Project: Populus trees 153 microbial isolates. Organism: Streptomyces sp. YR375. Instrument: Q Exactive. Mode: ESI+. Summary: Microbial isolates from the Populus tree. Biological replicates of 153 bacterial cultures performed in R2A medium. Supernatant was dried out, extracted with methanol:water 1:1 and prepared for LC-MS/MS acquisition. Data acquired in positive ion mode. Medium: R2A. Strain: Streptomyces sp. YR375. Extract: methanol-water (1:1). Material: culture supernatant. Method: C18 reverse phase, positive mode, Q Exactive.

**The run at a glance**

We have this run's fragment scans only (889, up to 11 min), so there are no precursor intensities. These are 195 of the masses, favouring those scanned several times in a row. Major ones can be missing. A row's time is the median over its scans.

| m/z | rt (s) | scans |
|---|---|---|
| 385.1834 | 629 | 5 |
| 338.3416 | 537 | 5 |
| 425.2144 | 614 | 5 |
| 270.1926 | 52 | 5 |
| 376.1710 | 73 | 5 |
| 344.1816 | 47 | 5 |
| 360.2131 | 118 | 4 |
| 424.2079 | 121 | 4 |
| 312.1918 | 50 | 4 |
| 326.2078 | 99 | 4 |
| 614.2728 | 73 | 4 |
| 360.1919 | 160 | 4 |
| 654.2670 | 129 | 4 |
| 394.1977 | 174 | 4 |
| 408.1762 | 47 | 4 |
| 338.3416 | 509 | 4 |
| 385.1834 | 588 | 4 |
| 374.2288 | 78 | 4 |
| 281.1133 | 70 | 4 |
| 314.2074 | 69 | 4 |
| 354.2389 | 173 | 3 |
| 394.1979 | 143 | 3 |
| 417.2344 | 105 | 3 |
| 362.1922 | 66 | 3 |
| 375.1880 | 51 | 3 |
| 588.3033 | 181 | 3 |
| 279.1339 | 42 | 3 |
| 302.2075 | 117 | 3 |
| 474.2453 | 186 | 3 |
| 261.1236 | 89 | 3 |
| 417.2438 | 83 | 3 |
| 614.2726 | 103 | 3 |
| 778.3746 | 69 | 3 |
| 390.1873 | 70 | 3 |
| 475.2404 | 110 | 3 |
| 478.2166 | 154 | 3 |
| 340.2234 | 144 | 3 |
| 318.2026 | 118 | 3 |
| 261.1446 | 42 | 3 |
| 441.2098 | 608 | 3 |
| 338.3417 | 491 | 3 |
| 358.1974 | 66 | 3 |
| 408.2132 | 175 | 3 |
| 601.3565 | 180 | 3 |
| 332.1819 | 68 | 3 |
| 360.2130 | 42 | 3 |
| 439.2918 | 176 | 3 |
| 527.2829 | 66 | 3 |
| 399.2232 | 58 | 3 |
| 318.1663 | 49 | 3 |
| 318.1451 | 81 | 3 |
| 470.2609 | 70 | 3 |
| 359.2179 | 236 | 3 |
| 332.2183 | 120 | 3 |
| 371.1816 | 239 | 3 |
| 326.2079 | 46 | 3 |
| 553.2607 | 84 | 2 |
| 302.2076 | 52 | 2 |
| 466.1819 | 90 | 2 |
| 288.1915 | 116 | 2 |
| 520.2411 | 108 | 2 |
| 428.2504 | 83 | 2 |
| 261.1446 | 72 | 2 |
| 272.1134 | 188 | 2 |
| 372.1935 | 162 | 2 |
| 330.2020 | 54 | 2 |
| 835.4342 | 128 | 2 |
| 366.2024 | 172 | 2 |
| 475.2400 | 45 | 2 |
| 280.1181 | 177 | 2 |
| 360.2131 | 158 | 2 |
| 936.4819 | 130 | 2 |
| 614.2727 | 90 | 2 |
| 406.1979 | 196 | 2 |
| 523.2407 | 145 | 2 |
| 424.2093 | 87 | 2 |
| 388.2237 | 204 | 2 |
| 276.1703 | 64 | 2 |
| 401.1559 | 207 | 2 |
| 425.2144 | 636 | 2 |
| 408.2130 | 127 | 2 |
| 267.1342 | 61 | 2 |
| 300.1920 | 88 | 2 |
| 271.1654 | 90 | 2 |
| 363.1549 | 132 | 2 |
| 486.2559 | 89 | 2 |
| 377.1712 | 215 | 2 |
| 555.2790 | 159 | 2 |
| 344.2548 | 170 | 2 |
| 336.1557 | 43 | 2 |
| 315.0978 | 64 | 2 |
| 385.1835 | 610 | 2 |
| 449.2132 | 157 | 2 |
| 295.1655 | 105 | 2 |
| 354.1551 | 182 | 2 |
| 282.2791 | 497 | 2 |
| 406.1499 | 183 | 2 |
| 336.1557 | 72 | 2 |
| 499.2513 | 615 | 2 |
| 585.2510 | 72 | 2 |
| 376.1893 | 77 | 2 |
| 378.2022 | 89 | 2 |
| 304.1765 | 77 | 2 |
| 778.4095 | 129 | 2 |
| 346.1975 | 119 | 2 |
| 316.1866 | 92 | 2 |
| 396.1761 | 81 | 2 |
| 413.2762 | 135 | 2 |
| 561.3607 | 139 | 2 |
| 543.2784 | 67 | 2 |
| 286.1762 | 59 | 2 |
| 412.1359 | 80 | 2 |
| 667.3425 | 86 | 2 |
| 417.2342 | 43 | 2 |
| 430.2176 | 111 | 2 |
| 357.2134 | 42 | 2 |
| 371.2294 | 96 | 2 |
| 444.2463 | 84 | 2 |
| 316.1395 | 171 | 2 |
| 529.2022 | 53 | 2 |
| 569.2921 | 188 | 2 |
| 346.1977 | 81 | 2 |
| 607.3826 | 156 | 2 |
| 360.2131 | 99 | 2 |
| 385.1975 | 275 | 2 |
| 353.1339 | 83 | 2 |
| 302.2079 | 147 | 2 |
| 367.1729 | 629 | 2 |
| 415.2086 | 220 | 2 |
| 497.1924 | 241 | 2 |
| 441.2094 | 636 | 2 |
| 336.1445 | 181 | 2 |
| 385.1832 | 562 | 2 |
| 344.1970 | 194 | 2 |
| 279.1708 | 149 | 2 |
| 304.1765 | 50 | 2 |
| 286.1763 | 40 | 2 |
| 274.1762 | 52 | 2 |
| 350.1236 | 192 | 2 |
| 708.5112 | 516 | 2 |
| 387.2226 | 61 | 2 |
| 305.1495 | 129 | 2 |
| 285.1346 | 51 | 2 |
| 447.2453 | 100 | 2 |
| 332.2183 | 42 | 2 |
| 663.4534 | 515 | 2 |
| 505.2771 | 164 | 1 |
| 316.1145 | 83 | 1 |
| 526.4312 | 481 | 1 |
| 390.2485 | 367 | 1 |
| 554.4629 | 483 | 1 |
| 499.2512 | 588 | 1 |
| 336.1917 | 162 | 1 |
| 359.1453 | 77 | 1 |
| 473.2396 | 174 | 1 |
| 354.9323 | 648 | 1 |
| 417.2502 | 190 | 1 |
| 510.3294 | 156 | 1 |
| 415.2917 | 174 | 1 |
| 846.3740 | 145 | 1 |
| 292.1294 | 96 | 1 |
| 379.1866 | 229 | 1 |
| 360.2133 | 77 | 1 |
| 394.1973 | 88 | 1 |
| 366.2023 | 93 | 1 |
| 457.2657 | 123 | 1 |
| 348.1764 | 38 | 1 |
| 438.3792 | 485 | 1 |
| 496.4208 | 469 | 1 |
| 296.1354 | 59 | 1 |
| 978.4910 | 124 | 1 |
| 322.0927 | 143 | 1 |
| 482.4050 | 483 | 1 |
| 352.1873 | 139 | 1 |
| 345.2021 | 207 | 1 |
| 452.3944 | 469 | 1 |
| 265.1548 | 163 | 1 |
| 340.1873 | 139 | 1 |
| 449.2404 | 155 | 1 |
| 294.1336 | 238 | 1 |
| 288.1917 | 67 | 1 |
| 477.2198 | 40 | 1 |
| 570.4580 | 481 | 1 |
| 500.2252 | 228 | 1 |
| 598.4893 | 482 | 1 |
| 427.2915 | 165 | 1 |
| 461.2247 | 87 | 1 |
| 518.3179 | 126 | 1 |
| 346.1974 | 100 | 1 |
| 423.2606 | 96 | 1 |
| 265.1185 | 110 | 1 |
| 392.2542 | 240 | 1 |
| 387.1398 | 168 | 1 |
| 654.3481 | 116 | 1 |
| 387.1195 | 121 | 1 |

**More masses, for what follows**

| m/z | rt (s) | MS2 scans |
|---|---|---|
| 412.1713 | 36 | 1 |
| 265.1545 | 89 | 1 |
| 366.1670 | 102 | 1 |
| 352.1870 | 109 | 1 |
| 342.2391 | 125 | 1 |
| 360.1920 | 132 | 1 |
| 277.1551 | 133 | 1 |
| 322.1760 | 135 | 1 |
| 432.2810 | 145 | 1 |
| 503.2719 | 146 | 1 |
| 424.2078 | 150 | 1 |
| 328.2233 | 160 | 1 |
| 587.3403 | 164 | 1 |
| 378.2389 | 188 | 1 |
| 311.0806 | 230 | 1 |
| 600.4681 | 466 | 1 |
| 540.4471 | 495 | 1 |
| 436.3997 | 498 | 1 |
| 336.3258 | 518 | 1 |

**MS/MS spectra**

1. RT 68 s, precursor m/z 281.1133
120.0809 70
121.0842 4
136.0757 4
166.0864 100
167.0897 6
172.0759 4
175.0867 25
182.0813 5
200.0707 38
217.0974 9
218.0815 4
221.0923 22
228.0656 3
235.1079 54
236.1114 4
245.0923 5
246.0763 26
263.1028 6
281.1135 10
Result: [M+H]+ of Asp-Phe (C13H16N2O5); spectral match. NC(CC(=O)O)C(O)=NC(Cc1ccccc1)C(=O)O. Compound class: Organic acids and derivatives > Carboxylic acids and derivatives.
Peak formulas, by exact mass: 166.0864 C9H12NO2+; 172.0759 C11H10NO+; 175.0867 C10H11N2O+; 200.0707 C12H10NO2+; 217.0974 C12H13N2O2+; 218.0815 C12H12NO3+; 221.0923 C11H13N2O3+; 228.0656 C13H10NO3+; 235.1079 C12H15N2O3+; 245.0923 C13H13N2O3+; 246.0763 C13H12NO4+; 263.1028 C13H15N2O4+; 281.1135 precursor

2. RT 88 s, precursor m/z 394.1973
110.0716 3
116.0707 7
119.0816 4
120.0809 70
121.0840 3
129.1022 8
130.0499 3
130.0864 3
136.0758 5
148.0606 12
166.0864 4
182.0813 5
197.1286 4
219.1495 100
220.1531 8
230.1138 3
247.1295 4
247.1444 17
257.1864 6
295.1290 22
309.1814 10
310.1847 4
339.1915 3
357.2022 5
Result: Tentatively Val-Phe-Glu, CC(C)C(N)C(=O)NC(Cc1ccccc1)C(=O)NC(CCC(=O)O)C(=O)O or a related isomer (C19H27N3O6, [M+H]+). (p = 0.66). Class: Polypeptides.
Peak formulas, by exact mass: 116.0707 C5H10NO2+; 119.0816 C4H11N2O2+; 136.0758 C8H10NO+; 148.0606 C5H10NO4+; 182.0813 C9H12NO3+; 197.1286 C10H17N2O2+; 219.1495 C13H19N2O+; 247.1295 C10H19N2O5+; 247.1444 C14H19N2O2+; 257.1864 C13H25N2O3+; 295.1290 C14H19N2O5+; 309.1814 C16H25N2O4+

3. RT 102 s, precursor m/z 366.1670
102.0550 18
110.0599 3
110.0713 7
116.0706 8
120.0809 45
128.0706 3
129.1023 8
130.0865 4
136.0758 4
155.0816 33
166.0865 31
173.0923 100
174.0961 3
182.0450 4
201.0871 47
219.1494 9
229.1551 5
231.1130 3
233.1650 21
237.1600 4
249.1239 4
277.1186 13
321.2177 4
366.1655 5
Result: Tentatively Glu-Ala-Phe, CC(NC(=O)C(N)CCC(=O)O)C(=O)NC(Cc1ccccc1)C(=O)O or a related isomer (C17H23N3O6, [M+H]+). (p = 0.52).
Chance of each structure for C17H23N3O6 [M+H]+: Glu-Ala-Phe, CC(NC(=O)C(N)CCC(=O)O)C(=O)NC(Cc1ccccc1)C(=O)O 0.18; Ala-Glu-Phe, CC(N)C(=O)NC(CCC(=O)O)C(=O)NC(Cc1ccccc1)C(=O)O 0.09; other 0.73
Peak formulas, by exact mass: 102.0550 C4H8NO2+; 110.0713 C5H8N3+; 116.0706 C5H10NO2+; 130.0865 C6H12NO2+; 136.0758 C8H10NO+; 155.0816 C7H11N2O2+; 166.0865 C9H12NO2+; 173.0923 C7H13N2O3+; 182.0450 C8H8NO4+; 201.0871 C8H13N2O4+; 219.1494 C13H19N2O+; 229.1551 C11H21N2O3+; 233.1650 C14H21N2O+; 277.1186 C14H17N2O4+; 366.1655 precursor

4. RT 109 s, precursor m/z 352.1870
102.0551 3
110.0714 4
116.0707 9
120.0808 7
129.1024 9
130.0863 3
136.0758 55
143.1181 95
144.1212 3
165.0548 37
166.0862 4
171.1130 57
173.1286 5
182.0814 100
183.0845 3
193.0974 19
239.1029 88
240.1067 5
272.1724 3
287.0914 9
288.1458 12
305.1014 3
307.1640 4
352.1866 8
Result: Tentatively Leu-Gly-Tyr, CC(C)CC(N)C(=O)NCC(=O)NC(Cc1ccc(O)cc1)C(=O)O or a related isomer (C17H25N3O5, [M+H]+). (p = 0.50). Class: Polypeptides.
Peak formulas, by exact mass: 110.0714 C5H8N3+; 116.0707 C5H10NO2+; 136.0758 C8H10NO+; 143.1181 C7H15N2O+; 165.0548 C9H9O3+; 166.0862 C9H12NO2+; 171.1130 C8H15N2O2+; 173.1286 C8H17N2O2+; 182.0814 C9H12NO3+; 193.0974 C10H13N2O2+; 239.1029 C11H15N2O4+; 352.1866 precursor

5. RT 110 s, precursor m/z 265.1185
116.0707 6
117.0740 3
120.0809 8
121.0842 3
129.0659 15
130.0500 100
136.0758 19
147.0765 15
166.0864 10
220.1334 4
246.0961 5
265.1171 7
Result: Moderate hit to Phenylacetylglutamine, N=C(O)CCC(N=C(O)Cc1ccccc1)C(=O)O; C13H16N2O4 as [M+H]+. The formula is firmer than the structure. (Carboxylic acids and derivatives).
Peak formulas, by exact mass: 129.0659 C5H9N2O2+; 130.0500 C5H8NO3+; 136.0758 C8H10NO+; 147.0765 C5H11N2O3+; 265.1171 precursor

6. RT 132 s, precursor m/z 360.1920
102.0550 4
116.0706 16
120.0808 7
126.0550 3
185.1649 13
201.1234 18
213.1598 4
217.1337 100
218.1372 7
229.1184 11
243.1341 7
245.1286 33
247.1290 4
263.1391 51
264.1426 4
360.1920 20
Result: Tentatively Pro-Pro-Phe, O=C(O)C(Cc1ccccc1)NC(=O)C1CCCN1C(=O)C1CCCN1 or a related isomer (C19H25N3O4, [M+H]+). (p = 0.53). Class: Polypeptides.
Peak formulas, by exact mass: 102.0550 C4H8NO2+; 116.0706 C5H10NO2+; 185.1649 C10H21N2O+; 201.1234 C9H17N2O3+; 217.1337 C13H17N2O+; 229.1184 C10H17N2O4+; 243.1341 C11H19N2O4+; 245.1286 C14H17N2O2+; 263.1391 C14H19N2O3+; 360.1920 precursor

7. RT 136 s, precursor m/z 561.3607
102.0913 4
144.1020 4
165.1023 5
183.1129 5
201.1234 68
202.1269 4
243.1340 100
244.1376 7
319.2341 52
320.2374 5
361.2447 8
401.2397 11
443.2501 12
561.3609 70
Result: [M+H]+, C25H48N6O8, CC(=O)N(O)CCCCCNC(=O)CCC(=O)N(O)CCCCCNC(=O)CCC(=O)N(O)CCCCCN, deferoxamine [level 2]. (Carboxylic acids and derivatives).
Peak formulas, by exact mass: 102.0913 C5H12NO+; 144.1020 C7H14NO2+; 165.1023 C9H13N2O+; 183.1129 C9H15N2O2+; 201.1234 C9H17N2O3+; 243.1340 C11H19N2O4+; 319.2341 C14H31N4O4+; 361.2447 C16H33N4O5+; 401.2397 C18H33N4O6+; 443.2501 C20H35N4O7+; 561.3609 precursor

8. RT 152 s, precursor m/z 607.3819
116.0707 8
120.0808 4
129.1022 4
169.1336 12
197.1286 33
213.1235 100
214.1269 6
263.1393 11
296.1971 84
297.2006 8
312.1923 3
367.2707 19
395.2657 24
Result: Tentatively CC(C)C(NC(=O)C1CCCN1)C(=O)NC(C(=O)NC(C(=O)N1CCCC1C(=O)N1CCCC1C(=O)O)C(C)C)C(C)C or a related isomer (C30H50N6O7, [M+H]+). (p = 0.65). Class: Polypeptides.
Peak formulas, by exact mass: 116.0707 C5H10NO2+; 169.1336 C9H17N2O+; 197.1286 C10H17N2O2+; 213.1235 C10H17N2O3+; 263.1393 C14H19N2O3+; 296.1971 C15H26N3O3+; 395.2657 C20H35N4O4+

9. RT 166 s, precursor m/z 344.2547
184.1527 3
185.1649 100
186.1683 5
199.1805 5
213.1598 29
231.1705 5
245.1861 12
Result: Tentatively Ile-Val-Leu, CCC(C)C(N)C(=O)NC(C(=O)NC(CC(C)C)C(=O)O)C(C)C or a related isomer (C17H33N3O4, [M+H]+). (p = 0.50). Class: Polypeptides.
Peak formulas, by exact mass: 185.1649 C10H21N2O+; 199.1805 C11H23N2O+; 213.1598 C11H21N2O2+; 231.1705 C11H23N2O3+; 245.1861 C12H25N2O3+

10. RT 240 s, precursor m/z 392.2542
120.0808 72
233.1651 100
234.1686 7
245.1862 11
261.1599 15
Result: Tentatively Phe-Leu-Leu, CC(C)CC(NC(=O)C(CC(C)C)NC(=O)C(N)Cc1ccccc1)C(=O)O or a related isomer (C21H33N3O4, [M+H]+). (p = 0.53). Class: Polypeptides.
Chance of each structure for C21H33N3O4 [M+H]+: Phe-Leu-Leu, CC(C)CC(NC(=O)C(CC(C)C)NC(=O)C(N)Cc1ccccc1)C(=O)O 0.34; Phe-Leu-Ile, CCC(C)C(NC(=O)C(CC(C)C)NC(=O)C(N)Cc1ccccc1)C(=O)O 0.14; Phe-Ile-Leu, CCC(C)C(NC(=O)C(N)Cc1ccccc1)C(=O)NC(CC(C)C)C(=O)O 0.08; Phe-Ile-Ile, CCC(C)C(NC(=O)C(NC(=O)C(N)Cc1ccccc1)C(C)CC)C(=O)O 0.05; other 0.39
Peak formulas, by exact mass: 233.1651 C14H21N2O+; 245.1862 C12H25N2O3+; 261.1599 C15H21N2O2+

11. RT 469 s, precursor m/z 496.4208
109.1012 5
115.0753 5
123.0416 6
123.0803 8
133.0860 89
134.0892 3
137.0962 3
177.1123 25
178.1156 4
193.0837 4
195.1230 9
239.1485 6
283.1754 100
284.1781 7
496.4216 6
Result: Tentatively 3,6,9,12,15,18-Hexaoxadotriacontan-1-ol, CCCCCCCCCCCCCCOCCOCCOCCOCCOCCOCCO or a related isomer (C26H54O7, [M+NH4]+). (p = 0.50). Class: Organooxygen compounds.
Chance of each structure for C26H54O7 [M+NH4]+: 3,6,9,12,15,18-Hexaoxadotriacontan-1-ol, CCCCCCCCCCCCCCOCCOCCOCCOCCOCCOCCO 0.43; CCCCCCCCCCCCC(C)OCCOCCOCCOCCOCCOCCO (in silico) 0.07; other 0.50
Peak formulas, by exact mass: 109.1012 C8H13+; 115.0753 C6H11O2+; 123.0803 C8H11O+; 195.1230 C8H19O5+; 239.1485 C10H23O6+; 283.1754 C12H27O7+; 496.4216 precursor

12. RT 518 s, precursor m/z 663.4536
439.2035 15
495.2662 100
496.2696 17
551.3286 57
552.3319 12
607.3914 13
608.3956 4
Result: C42H63O4P, seen as [M+H]+. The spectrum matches Tris(2,4-di-tert-butylphenyl)phosphate, CC(C)(C)c1ccc(OP(=O)(Oc2ccc(C(C)(C)C)cc2C(C)(C)C)Oc2ccc(C(C)(C)C)cc2C(C)(C)C)c(C(C)(C)C)c1 (MSI level 2). Class: Organic acids and derivatives / Organic phosphoric acids and derivatives.
Peak formulas, by exact mass: 439.2035 C26H32O4P+; 495.2662 C30H40O4P+; 551.3286 C34H48O4P+; 607.3914 C38H56O4P+

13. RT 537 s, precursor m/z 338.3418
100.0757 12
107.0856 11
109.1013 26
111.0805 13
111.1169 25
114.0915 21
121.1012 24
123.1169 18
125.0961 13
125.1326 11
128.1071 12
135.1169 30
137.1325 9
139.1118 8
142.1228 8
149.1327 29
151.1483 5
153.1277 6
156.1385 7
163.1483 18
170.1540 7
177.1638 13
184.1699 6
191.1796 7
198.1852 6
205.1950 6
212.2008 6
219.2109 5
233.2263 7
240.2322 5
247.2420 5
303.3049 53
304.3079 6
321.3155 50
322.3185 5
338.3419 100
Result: Lipid FA 22:1 amide (C22H43NO, [M+H]+), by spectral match. Compound class: fatty acid amide.
Peak formulas, by exact mass: 109.1013 C8H13+; 111.1169 C8H15+; 114.0915 C6H12NO+; 121.1012 C9H13+; 123.1169 C9H15+; 125.1326 C9H17+; 128.1071 C7H14NO+; 135.1169 C10H15+; 137.1325 C10H17+; 139.1118 C9H15O+; 142.1228 C8H16NO+; 149.1327 C11H17+; 151.1483 C11H19+; 153.1277 C10H17O+; 156.1385 C9H18NO+; 163.1483 C12H19+; 170.1540 C10H20NO+; 177.1638 C13H21+; 184.1699 C11H22NO+; 198.1852 C12H24NO+; 212.2008 C13H26NO+; 240.2322 C15H30NO+; 303.3049 C22H39+; 321.3155 C22H41O+; 338.3419 precursor

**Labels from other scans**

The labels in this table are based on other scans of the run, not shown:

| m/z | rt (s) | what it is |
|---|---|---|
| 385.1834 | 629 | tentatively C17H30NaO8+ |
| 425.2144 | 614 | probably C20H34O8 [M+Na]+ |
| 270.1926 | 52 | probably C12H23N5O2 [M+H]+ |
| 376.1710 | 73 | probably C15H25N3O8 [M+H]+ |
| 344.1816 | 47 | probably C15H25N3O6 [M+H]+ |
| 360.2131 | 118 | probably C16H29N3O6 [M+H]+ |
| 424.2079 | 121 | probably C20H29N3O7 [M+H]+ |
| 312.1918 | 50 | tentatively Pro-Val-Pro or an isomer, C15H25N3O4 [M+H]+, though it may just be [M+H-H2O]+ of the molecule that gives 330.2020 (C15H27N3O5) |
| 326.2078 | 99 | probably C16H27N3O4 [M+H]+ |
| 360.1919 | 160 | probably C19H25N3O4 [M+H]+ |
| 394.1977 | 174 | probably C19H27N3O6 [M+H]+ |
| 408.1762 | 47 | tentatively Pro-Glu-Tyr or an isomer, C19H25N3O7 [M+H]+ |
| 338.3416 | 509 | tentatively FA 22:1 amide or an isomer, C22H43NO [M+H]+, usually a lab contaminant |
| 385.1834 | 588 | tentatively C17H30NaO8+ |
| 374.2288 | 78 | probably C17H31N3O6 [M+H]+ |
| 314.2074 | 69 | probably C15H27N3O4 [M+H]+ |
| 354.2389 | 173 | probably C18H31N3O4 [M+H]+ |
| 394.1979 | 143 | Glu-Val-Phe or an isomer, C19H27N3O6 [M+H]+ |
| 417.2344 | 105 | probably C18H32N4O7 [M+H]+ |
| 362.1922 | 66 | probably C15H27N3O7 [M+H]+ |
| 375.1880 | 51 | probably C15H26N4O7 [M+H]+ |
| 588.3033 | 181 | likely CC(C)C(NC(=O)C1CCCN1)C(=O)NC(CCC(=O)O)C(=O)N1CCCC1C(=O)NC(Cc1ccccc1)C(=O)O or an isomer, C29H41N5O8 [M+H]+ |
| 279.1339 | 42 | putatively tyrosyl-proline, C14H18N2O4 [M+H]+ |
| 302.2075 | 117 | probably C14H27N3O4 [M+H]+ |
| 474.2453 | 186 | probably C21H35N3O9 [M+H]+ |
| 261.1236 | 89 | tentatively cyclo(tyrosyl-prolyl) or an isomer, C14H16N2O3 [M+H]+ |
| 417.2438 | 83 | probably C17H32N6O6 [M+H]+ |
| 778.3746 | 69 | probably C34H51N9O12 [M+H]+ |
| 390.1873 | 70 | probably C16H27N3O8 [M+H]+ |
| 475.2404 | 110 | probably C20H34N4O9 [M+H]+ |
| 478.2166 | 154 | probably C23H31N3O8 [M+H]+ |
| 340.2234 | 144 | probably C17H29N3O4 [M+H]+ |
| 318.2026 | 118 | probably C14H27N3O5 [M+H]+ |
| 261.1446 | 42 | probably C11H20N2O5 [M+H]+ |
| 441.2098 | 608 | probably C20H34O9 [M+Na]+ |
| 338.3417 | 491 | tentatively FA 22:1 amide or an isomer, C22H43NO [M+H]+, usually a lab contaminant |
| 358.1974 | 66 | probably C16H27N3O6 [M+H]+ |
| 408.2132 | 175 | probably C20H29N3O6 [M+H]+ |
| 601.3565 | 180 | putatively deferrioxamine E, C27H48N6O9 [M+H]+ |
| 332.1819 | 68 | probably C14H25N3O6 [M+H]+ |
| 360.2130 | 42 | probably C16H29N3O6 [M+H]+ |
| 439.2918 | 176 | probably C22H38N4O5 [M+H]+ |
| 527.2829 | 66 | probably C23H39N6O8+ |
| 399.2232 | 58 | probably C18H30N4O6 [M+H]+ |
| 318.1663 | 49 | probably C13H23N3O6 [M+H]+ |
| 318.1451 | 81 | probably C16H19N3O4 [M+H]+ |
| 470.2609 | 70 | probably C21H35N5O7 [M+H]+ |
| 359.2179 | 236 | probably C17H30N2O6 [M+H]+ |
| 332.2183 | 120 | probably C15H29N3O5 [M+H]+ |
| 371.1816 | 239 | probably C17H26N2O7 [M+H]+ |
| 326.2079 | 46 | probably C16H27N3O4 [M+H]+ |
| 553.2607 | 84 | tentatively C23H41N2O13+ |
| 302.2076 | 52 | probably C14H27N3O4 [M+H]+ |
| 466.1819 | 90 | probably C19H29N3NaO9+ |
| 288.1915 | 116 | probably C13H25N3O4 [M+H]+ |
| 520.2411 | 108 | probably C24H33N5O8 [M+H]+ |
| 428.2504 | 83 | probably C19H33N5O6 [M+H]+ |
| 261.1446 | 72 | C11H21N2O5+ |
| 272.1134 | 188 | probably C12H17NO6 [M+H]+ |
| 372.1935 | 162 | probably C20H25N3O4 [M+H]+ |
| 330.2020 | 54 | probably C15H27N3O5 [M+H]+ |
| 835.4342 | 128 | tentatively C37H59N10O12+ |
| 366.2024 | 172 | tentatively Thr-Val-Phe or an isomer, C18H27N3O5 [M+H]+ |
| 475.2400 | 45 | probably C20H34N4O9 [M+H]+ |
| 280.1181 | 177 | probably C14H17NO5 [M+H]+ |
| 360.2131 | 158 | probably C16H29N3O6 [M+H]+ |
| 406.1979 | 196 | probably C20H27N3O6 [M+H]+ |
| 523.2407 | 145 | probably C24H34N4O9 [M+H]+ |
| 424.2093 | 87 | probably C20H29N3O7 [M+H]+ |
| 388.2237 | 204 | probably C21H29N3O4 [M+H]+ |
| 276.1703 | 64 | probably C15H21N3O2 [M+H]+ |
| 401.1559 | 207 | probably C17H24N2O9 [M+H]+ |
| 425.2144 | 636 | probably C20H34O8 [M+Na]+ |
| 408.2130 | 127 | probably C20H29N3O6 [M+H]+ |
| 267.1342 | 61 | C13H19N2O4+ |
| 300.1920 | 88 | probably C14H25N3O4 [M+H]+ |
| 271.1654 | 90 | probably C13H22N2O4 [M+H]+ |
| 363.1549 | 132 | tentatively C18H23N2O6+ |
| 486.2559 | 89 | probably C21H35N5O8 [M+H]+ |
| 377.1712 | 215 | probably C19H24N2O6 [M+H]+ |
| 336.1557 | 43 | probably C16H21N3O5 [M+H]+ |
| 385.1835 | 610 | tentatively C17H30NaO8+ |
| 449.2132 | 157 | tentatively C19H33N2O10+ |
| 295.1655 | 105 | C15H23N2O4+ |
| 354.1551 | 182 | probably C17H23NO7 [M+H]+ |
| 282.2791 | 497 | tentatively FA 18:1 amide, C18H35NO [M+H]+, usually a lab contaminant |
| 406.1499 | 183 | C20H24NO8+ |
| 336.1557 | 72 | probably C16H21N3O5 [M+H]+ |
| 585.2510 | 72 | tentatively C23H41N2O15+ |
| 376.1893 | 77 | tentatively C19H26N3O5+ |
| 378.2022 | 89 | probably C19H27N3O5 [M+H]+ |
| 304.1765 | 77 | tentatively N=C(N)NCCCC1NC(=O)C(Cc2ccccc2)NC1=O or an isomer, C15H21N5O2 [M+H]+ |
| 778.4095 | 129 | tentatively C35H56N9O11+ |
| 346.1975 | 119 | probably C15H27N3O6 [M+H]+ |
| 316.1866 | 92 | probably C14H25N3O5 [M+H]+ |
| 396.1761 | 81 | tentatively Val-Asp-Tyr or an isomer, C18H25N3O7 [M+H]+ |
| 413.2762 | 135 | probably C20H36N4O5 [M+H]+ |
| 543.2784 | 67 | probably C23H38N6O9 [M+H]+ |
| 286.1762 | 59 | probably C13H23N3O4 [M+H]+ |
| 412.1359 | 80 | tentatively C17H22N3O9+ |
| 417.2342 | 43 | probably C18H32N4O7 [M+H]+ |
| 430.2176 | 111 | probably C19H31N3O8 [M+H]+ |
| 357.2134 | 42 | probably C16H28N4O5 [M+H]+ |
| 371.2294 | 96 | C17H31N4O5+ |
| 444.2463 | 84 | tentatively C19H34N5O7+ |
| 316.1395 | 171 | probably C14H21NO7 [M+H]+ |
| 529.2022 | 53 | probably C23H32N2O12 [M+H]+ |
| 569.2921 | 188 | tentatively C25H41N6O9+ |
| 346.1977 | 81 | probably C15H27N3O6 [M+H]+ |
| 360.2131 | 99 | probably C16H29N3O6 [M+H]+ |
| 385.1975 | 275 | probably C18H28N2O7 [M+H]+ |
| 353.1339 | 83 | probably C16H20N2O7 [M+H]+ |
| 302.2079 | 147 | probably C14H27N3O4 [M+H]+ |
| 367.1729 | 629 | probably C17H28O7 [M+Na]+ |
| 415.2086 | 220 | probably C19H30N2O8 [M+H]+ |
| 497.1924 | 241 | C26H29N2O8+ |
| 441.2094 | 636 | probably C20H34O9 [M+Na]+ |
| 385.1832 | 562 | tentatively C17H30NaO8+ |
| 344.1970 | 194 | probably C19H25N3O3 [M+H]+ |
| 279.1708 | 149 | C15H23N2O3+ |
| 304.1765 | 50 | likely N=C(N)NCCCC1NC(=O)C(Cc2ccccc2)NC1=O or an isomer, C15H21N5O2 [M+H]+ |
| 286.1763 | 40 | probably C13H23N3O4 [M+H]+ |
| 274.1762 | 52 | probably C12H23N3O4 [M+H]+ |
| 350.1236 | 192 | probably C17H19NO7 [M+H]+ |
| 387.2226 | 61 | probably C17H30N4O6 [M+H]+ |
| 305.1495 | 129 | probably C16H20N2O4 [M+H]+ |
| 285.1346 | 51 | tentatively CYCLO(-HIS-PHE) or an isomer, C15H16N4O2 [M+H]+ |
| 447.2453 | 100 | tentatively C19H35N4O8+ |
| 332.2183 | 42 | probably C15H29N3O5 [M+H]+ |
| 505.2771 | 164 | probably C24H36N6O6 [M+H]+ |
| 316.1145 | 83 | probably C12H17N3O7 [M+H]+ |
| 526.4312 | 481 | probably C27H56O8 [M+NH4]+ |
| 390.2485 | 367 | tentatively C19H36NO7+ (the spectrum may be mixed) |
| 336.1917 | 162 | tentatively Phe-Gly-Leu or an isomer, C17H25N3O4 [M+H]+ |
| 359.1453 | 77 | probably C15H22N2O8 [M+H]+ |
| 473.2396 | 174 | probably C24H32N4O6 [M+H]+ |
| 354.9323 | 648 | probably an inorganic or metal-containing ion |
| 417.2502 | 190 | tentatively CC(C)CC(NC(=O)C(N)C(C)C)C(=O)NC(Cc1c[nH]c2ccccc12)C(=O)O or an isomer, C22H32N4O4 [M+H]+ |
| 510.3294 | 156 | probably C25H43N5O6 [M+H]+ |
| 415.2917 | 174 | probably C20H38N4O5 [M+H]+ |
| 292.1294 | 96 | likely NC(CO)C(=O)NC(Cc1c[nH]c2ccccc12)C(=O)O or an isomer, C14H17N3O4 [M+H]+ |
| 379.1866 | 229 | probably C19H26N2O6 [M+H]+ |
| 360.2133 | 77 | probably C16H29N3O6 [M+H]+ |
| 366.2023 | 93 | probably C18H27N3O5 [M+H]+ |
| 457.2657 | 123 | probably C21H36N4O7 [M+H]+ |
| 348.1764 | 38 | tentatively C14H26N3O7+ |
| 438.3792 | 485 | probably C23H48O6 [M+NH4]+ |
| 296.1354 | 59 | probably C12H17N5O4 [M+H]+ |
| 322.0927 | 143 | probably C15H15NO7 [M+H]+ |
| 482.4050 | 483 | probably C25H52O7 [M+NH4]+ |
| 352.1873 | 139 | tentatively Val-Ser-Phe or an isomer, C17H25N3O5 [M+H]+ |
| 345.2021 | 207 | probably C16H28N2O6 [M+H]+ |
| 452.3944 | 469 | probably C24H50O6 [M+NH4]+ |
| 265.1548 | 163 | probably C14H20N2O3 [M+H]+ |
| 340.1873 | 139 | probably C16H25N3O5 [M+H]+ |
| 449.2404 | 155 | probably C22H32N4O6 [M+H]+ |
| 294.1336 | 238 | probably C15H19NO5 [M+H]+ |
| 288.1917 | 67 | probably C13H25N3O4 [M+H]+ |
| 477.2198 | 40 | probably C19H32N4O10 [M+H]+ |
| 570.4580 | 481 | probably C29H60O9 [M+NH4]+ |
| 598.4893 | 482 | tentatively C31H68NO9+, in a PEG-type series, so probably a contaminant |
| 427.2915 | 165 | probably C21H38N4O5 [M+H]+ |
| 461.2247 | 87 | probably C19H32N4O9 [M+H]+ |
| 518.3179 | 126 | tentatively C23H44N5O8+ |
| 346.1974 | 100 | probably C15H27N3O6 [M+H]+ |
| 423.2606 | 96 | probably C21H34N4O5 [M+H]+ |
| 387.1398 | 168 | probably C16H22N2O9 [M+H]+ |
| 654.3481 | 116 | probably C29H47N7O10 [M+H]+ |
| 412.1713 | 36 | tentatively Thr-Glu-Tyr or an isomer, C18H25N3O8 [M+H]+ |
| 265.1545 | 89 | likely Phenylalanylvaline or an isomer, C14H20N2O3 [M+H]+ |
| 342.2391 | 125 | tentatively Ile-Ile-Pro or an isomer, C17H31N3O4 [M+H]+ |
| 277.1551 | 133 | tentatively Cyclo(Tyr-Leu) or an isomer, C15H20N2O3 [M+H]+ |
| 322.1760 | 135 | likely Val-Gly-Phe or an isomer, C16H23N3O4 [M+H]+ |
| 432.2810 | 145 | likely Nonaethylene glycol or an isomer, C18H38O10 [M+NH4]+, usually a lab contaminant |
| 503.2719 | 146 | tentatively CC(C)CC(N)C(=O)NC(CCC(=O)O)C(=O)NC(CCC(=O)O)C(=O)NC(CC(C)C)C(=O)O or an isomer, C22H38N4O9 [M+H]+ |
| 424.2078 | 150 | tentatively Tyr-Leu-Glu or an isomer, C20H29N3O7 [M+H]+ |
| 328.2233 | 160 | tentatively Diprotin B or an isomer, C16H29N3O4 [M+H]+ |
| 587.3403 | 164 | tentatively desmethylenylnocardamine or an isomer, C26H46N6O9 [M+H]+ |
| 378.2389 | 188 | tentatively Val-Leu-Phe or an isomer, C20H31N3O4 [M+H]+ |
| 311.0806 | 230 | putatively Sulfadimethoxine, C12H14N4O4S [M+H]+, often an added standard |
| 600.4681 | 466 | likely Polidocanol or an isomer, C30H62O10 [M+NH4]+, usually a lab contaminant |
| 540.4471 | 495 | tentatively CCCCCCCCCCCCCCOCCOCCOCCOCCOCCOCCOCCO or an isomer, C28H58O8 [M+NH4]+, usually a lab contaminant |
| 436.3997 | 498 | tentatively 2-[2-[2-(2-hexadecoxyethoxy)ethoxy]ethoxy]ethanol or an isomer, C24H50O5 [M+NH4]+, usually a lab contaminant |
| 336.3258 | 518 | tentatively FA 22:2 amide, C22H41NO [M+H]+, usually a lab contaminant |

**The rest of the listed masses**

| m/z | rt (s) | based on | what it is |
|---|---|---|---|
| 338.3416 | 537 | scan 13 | putatively FA 22:1 amide, C22H43NO [M+H]+, usually a lab contaminant |
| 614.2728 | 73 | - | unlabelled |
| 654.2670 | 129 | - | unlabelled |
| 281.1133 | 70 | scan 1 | putatively Asp-Phe, C13H16N2O5 [M+H]+ |
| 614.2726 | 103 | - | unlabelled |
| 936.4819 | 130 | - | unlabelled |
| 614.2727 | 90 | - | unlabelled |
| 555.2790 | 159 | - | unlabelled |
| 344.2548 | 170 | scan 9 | tentatively Ile-Val-Leu or an isomer, C17H33N3O4 [M+H]+ |
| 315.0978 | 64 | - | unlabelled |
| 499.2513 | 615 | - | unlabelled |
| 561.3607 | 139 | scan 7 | putatively deferoxamine, C25H48N6O8 [M+H]+ |
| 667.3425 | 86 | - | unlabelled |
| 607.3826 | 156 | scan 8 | tentatively CC(C)C(NC(=O)C1CCCN1)C(=O)NC(C(=O)NC(C(=O)N1CCCC1C(=O)N1CCCC1C(=O)O)C(C)C)C(C)C or an isomer, C30H50N6O7 [M+H]+ |
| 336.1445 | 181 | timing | probably [M+H-H2O]+ of the molecule that gives 354.1551 (C17H23NO7) |
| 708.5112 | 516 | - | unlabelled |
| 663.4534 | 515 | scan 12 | putatively Tris(2,4-di-tert-butylphenyl)phosphate, C42H63O4P [M+H]+, usually a lab contaminant |
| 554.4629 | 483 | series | likely a PEG-type polymer or detergent, in a series with steps of C2H4O |
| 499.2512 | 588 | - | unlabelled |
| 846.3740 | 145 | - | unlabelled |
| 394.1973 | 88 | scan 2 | tentatively Val-Phe-Glu or an isomer, C19H27N3O6 [M+H]+ |
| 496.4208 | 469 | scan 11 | tentatively 3,6,9,12,15,18-Hexaoxadotriacontan-1-ol or an isomer, C26H54O7 [M+NH4]+, usually a lab contaminant |
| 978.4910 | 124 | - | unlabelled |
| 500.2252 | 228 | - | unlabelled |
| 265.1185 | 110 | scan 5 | tentatively Phenylacetylglutamine or an isomer, C13H16N2O4 [M+H]+ |
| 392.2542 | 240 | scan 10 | tentatively Phe-Leu-Leu or an isomer, C21H33N3O4 [M+H]+ |
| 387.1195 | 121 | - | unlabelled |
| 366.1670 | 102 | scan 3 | tentatively Glu-Ala-Phe or an isomer, C17H23N3O6 [M+H]+ |
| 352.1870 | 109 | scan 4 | tentatively Leu-Gly-Tyr or an isomer, C17H25N3O5 [M+H]+ |
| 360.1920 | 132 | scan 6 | tentatively Pro-Pro-Phe or an isomer, C19H25N3O4 [M+H]+ |

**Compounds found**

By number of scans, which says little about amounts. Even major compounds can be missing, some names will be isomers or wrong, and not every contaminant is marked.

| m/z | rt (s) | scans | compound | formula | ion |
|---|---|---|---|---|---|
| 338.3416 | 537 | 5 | putatively FA 22:1 amide, usually a lab contaminant | C22H43NO | [M+H]+ |
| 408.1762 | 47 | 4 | tentatively Pro-Glu-Tyr or an isomer | C19H25N3O7 | [M+H]+ |
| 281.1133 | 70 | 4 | putatively Asp-Phe | C13H16N2O5 | [M+H]+ |
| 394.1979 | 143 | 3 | Glu-Val-Phe or an isomer | C19H27N3O6 | [M+H]+ |
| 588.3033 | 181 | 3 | likely CC(C)C(NC(=O)C1CCCN1)C(=O)NC(CCC(=O)O)C(=O)N1CCCC1C(=O)NC(Cc1ccccc1)C(=O)O or an isomer | C29H41N5O8 | [M+H]+ |
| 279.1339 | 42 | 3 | putatively tyrosyl-proline | C14H18N2O4 | [M+H]+ |
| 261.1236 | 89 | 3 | tentatively cyclo(tyrosyl-prolyl) or an isomer | C14H16N2O3 | [M+H]+ |
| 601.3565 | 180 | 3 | putatively deferrioxamine E | C27H48N6O9 | [M+H]+ |
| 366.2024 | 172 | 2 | tentatively Thr-Val-Phe or an isomer | C18H27N3O5 | [M+H]+ |
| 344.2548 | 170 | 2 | tentatively Ile-Val-Leu or an isomer | C17H33N3O4 | [M+H]+ |
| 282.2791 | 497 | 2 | tentatively FA 18:1 amide, usually a lab contaminant | C18H35NO | [M+H]+ |
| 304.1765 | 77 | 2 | tentatively N=C(N)NCCCC1NC(=O)C(Cc2ccccc2)NC1=O or an isomer | C15H21N5O2 | [M+H]+ |
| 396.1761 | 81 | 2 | tentatively Val-Asp-Tyr or an isomer | C18H25N3O7 | [M+H]+ |
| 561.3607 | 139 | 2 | putatively deferoxamine | C25H48N6O8 | [M+H]+ |
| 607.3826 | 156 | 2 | tentatively CC(C)C(NC(=O)C1CCCN1)C(=O)NC(C(=O)NC(C(=O)N1CCCC1C(=O)N1CCCC1C(=O)O)C(C)C)C(C)C or an isomer | C30H50N6O7 | [M+H]+ |
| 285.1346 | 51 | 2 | tentatively CYCLO(-HIS-PHE) or an isomer | C15H16N4O2 | [M+H]+ |
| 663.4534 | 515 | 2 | putatively Tris(2,4-di-tert-butylphenyl)phosphate, usually a lab contaminant | C42H63O4P | [M+H]+ |
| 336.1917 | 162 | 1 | tentatively Phe-Gly-Leu or an isomer | C17H25N3O4 | [M+H]+ |
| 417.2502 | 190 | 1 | tentatively CC(C)CC(NC(=O)C(N)C(C)C)C(=O)NC(Cc1c[nH]c2ccccc12)C(=O)O or an isomer | C22H32N4O4 | [M+H]+ |
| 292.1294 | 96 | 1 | likely NC(CO)C(=O)NC(Cc1c[nH]c2ccccc12)C(=O)O or an isomer | C14H17N3O4 | [M+H]+ |
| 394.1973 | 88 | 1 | tentatively Val-Phe-Glu or an isomer | C19H27N3O6 | [M+H]+ |
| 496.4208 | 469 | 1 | tentatively 3,6,9,12,15,18-Hexaoxadotriacontan-1-ol or an isomer, usually a lab contaminant | C26H54O7 | [M+NH4]+ |
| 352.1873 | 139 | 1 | tentatively Val-Ser-Phe or an isomer | C17H25N3O5 | [M+H]+ |
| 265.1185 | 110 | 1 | tentatively Phenylacetylglutamine or an isomer | C13H16N2O4 | [M+H]+ |
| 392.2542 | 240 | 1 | tentatively Phe-Leu-Leu or an isomer | C21H33N3O4 | [M+H]+ |
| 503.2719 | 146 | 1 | tentatively CC(C)CC(N)C(=O)NC(CCC(=O)O)C(=O)NC(CCC(=O)O)C(=O)NC(CC(C)C)C(=O)O or an isomer | C22H38N4O9 | [M+H]+ |
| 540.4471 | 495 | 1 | tentatively CCCCCCCCCCCCCCOCCOCCOCCOCCOCCOCCOCCO or an isomer, usually a lab contaminant | C28H58O8 | [M+NH4]+ |
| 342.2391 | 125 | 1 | tentatively Ile-Ile-Pro or an isomer | C17H31N3O4 | [M+H]+ |
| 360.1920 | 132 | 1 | tentatively Pro-Pro-Phe or an isomer | C19H25N3O4 | [M+H]+ |
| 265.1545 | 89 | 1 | likely Phenylalanylvaline or an isomer | C14H20N2O3 | [M+H]+ |
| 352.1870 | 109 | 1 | tentatively Leu-Gly-Tyr or an isomer | C17H25N3O5 | [M+H]+ |
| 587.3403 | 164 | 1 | tentatively desmethylenylnocardamine or an isomer | C26H46N6O9 | [M+H]+ |
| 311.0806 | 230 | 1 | putatively Sulfadimethoxine, often an added standard | C12H14N4O4S | [M+H]+ |
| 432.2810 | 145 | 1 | likely Nonaethylene glycol or an isomer, usually a lab contaminant | C18H38O10 | [M+NH4]+ |
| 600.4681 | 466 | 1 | likely Polidocanol or an isomer, usually a lab contaminant | C30H62O10 | [M+NH4]+ |
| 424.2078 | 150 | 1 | tentatively Tyr-Leu-Glu or an isomer | C20H29N3O7 | [M+H]+ |
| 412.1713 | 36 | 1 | tentatively Thr-Glu-Tyr or an isomer | C18H25N3O8 | [M+H]+ |
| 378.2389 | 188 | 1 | tentatively Val-Leu-Phe or an isomer | C20H31N3O4 | [M+H]+ |
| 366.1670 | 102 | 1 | tentatively Glu-Ala-Phe or an isomer | C17H23N3O6 | [M+H]+ |
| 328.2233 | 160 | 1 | tentatively Diprotin B or an isomer | C16H29N3O4 | [M+H]+ |
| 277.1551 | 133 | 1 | tentatively Cyclo(Tyr-Leu) or an isomer | C15H20N2O3 | [M+H]+ |
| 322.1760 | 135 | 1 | likely Val-Gly-Phe or an isomer | C16H23N3O4 | [M+H]+ |
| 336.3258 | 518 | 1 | tentatively FA 22:2 amide, usually a lab contaminant | C22H41NO | [M+H]+ |
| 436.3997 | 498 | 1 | tentatively 2-[2-[2-(2-hexadecoxyethoxy)ethoxy]ethoxy]ethanol or an isomer, usually a lab contaminant | C24H50O5 | [M+NH4]+ |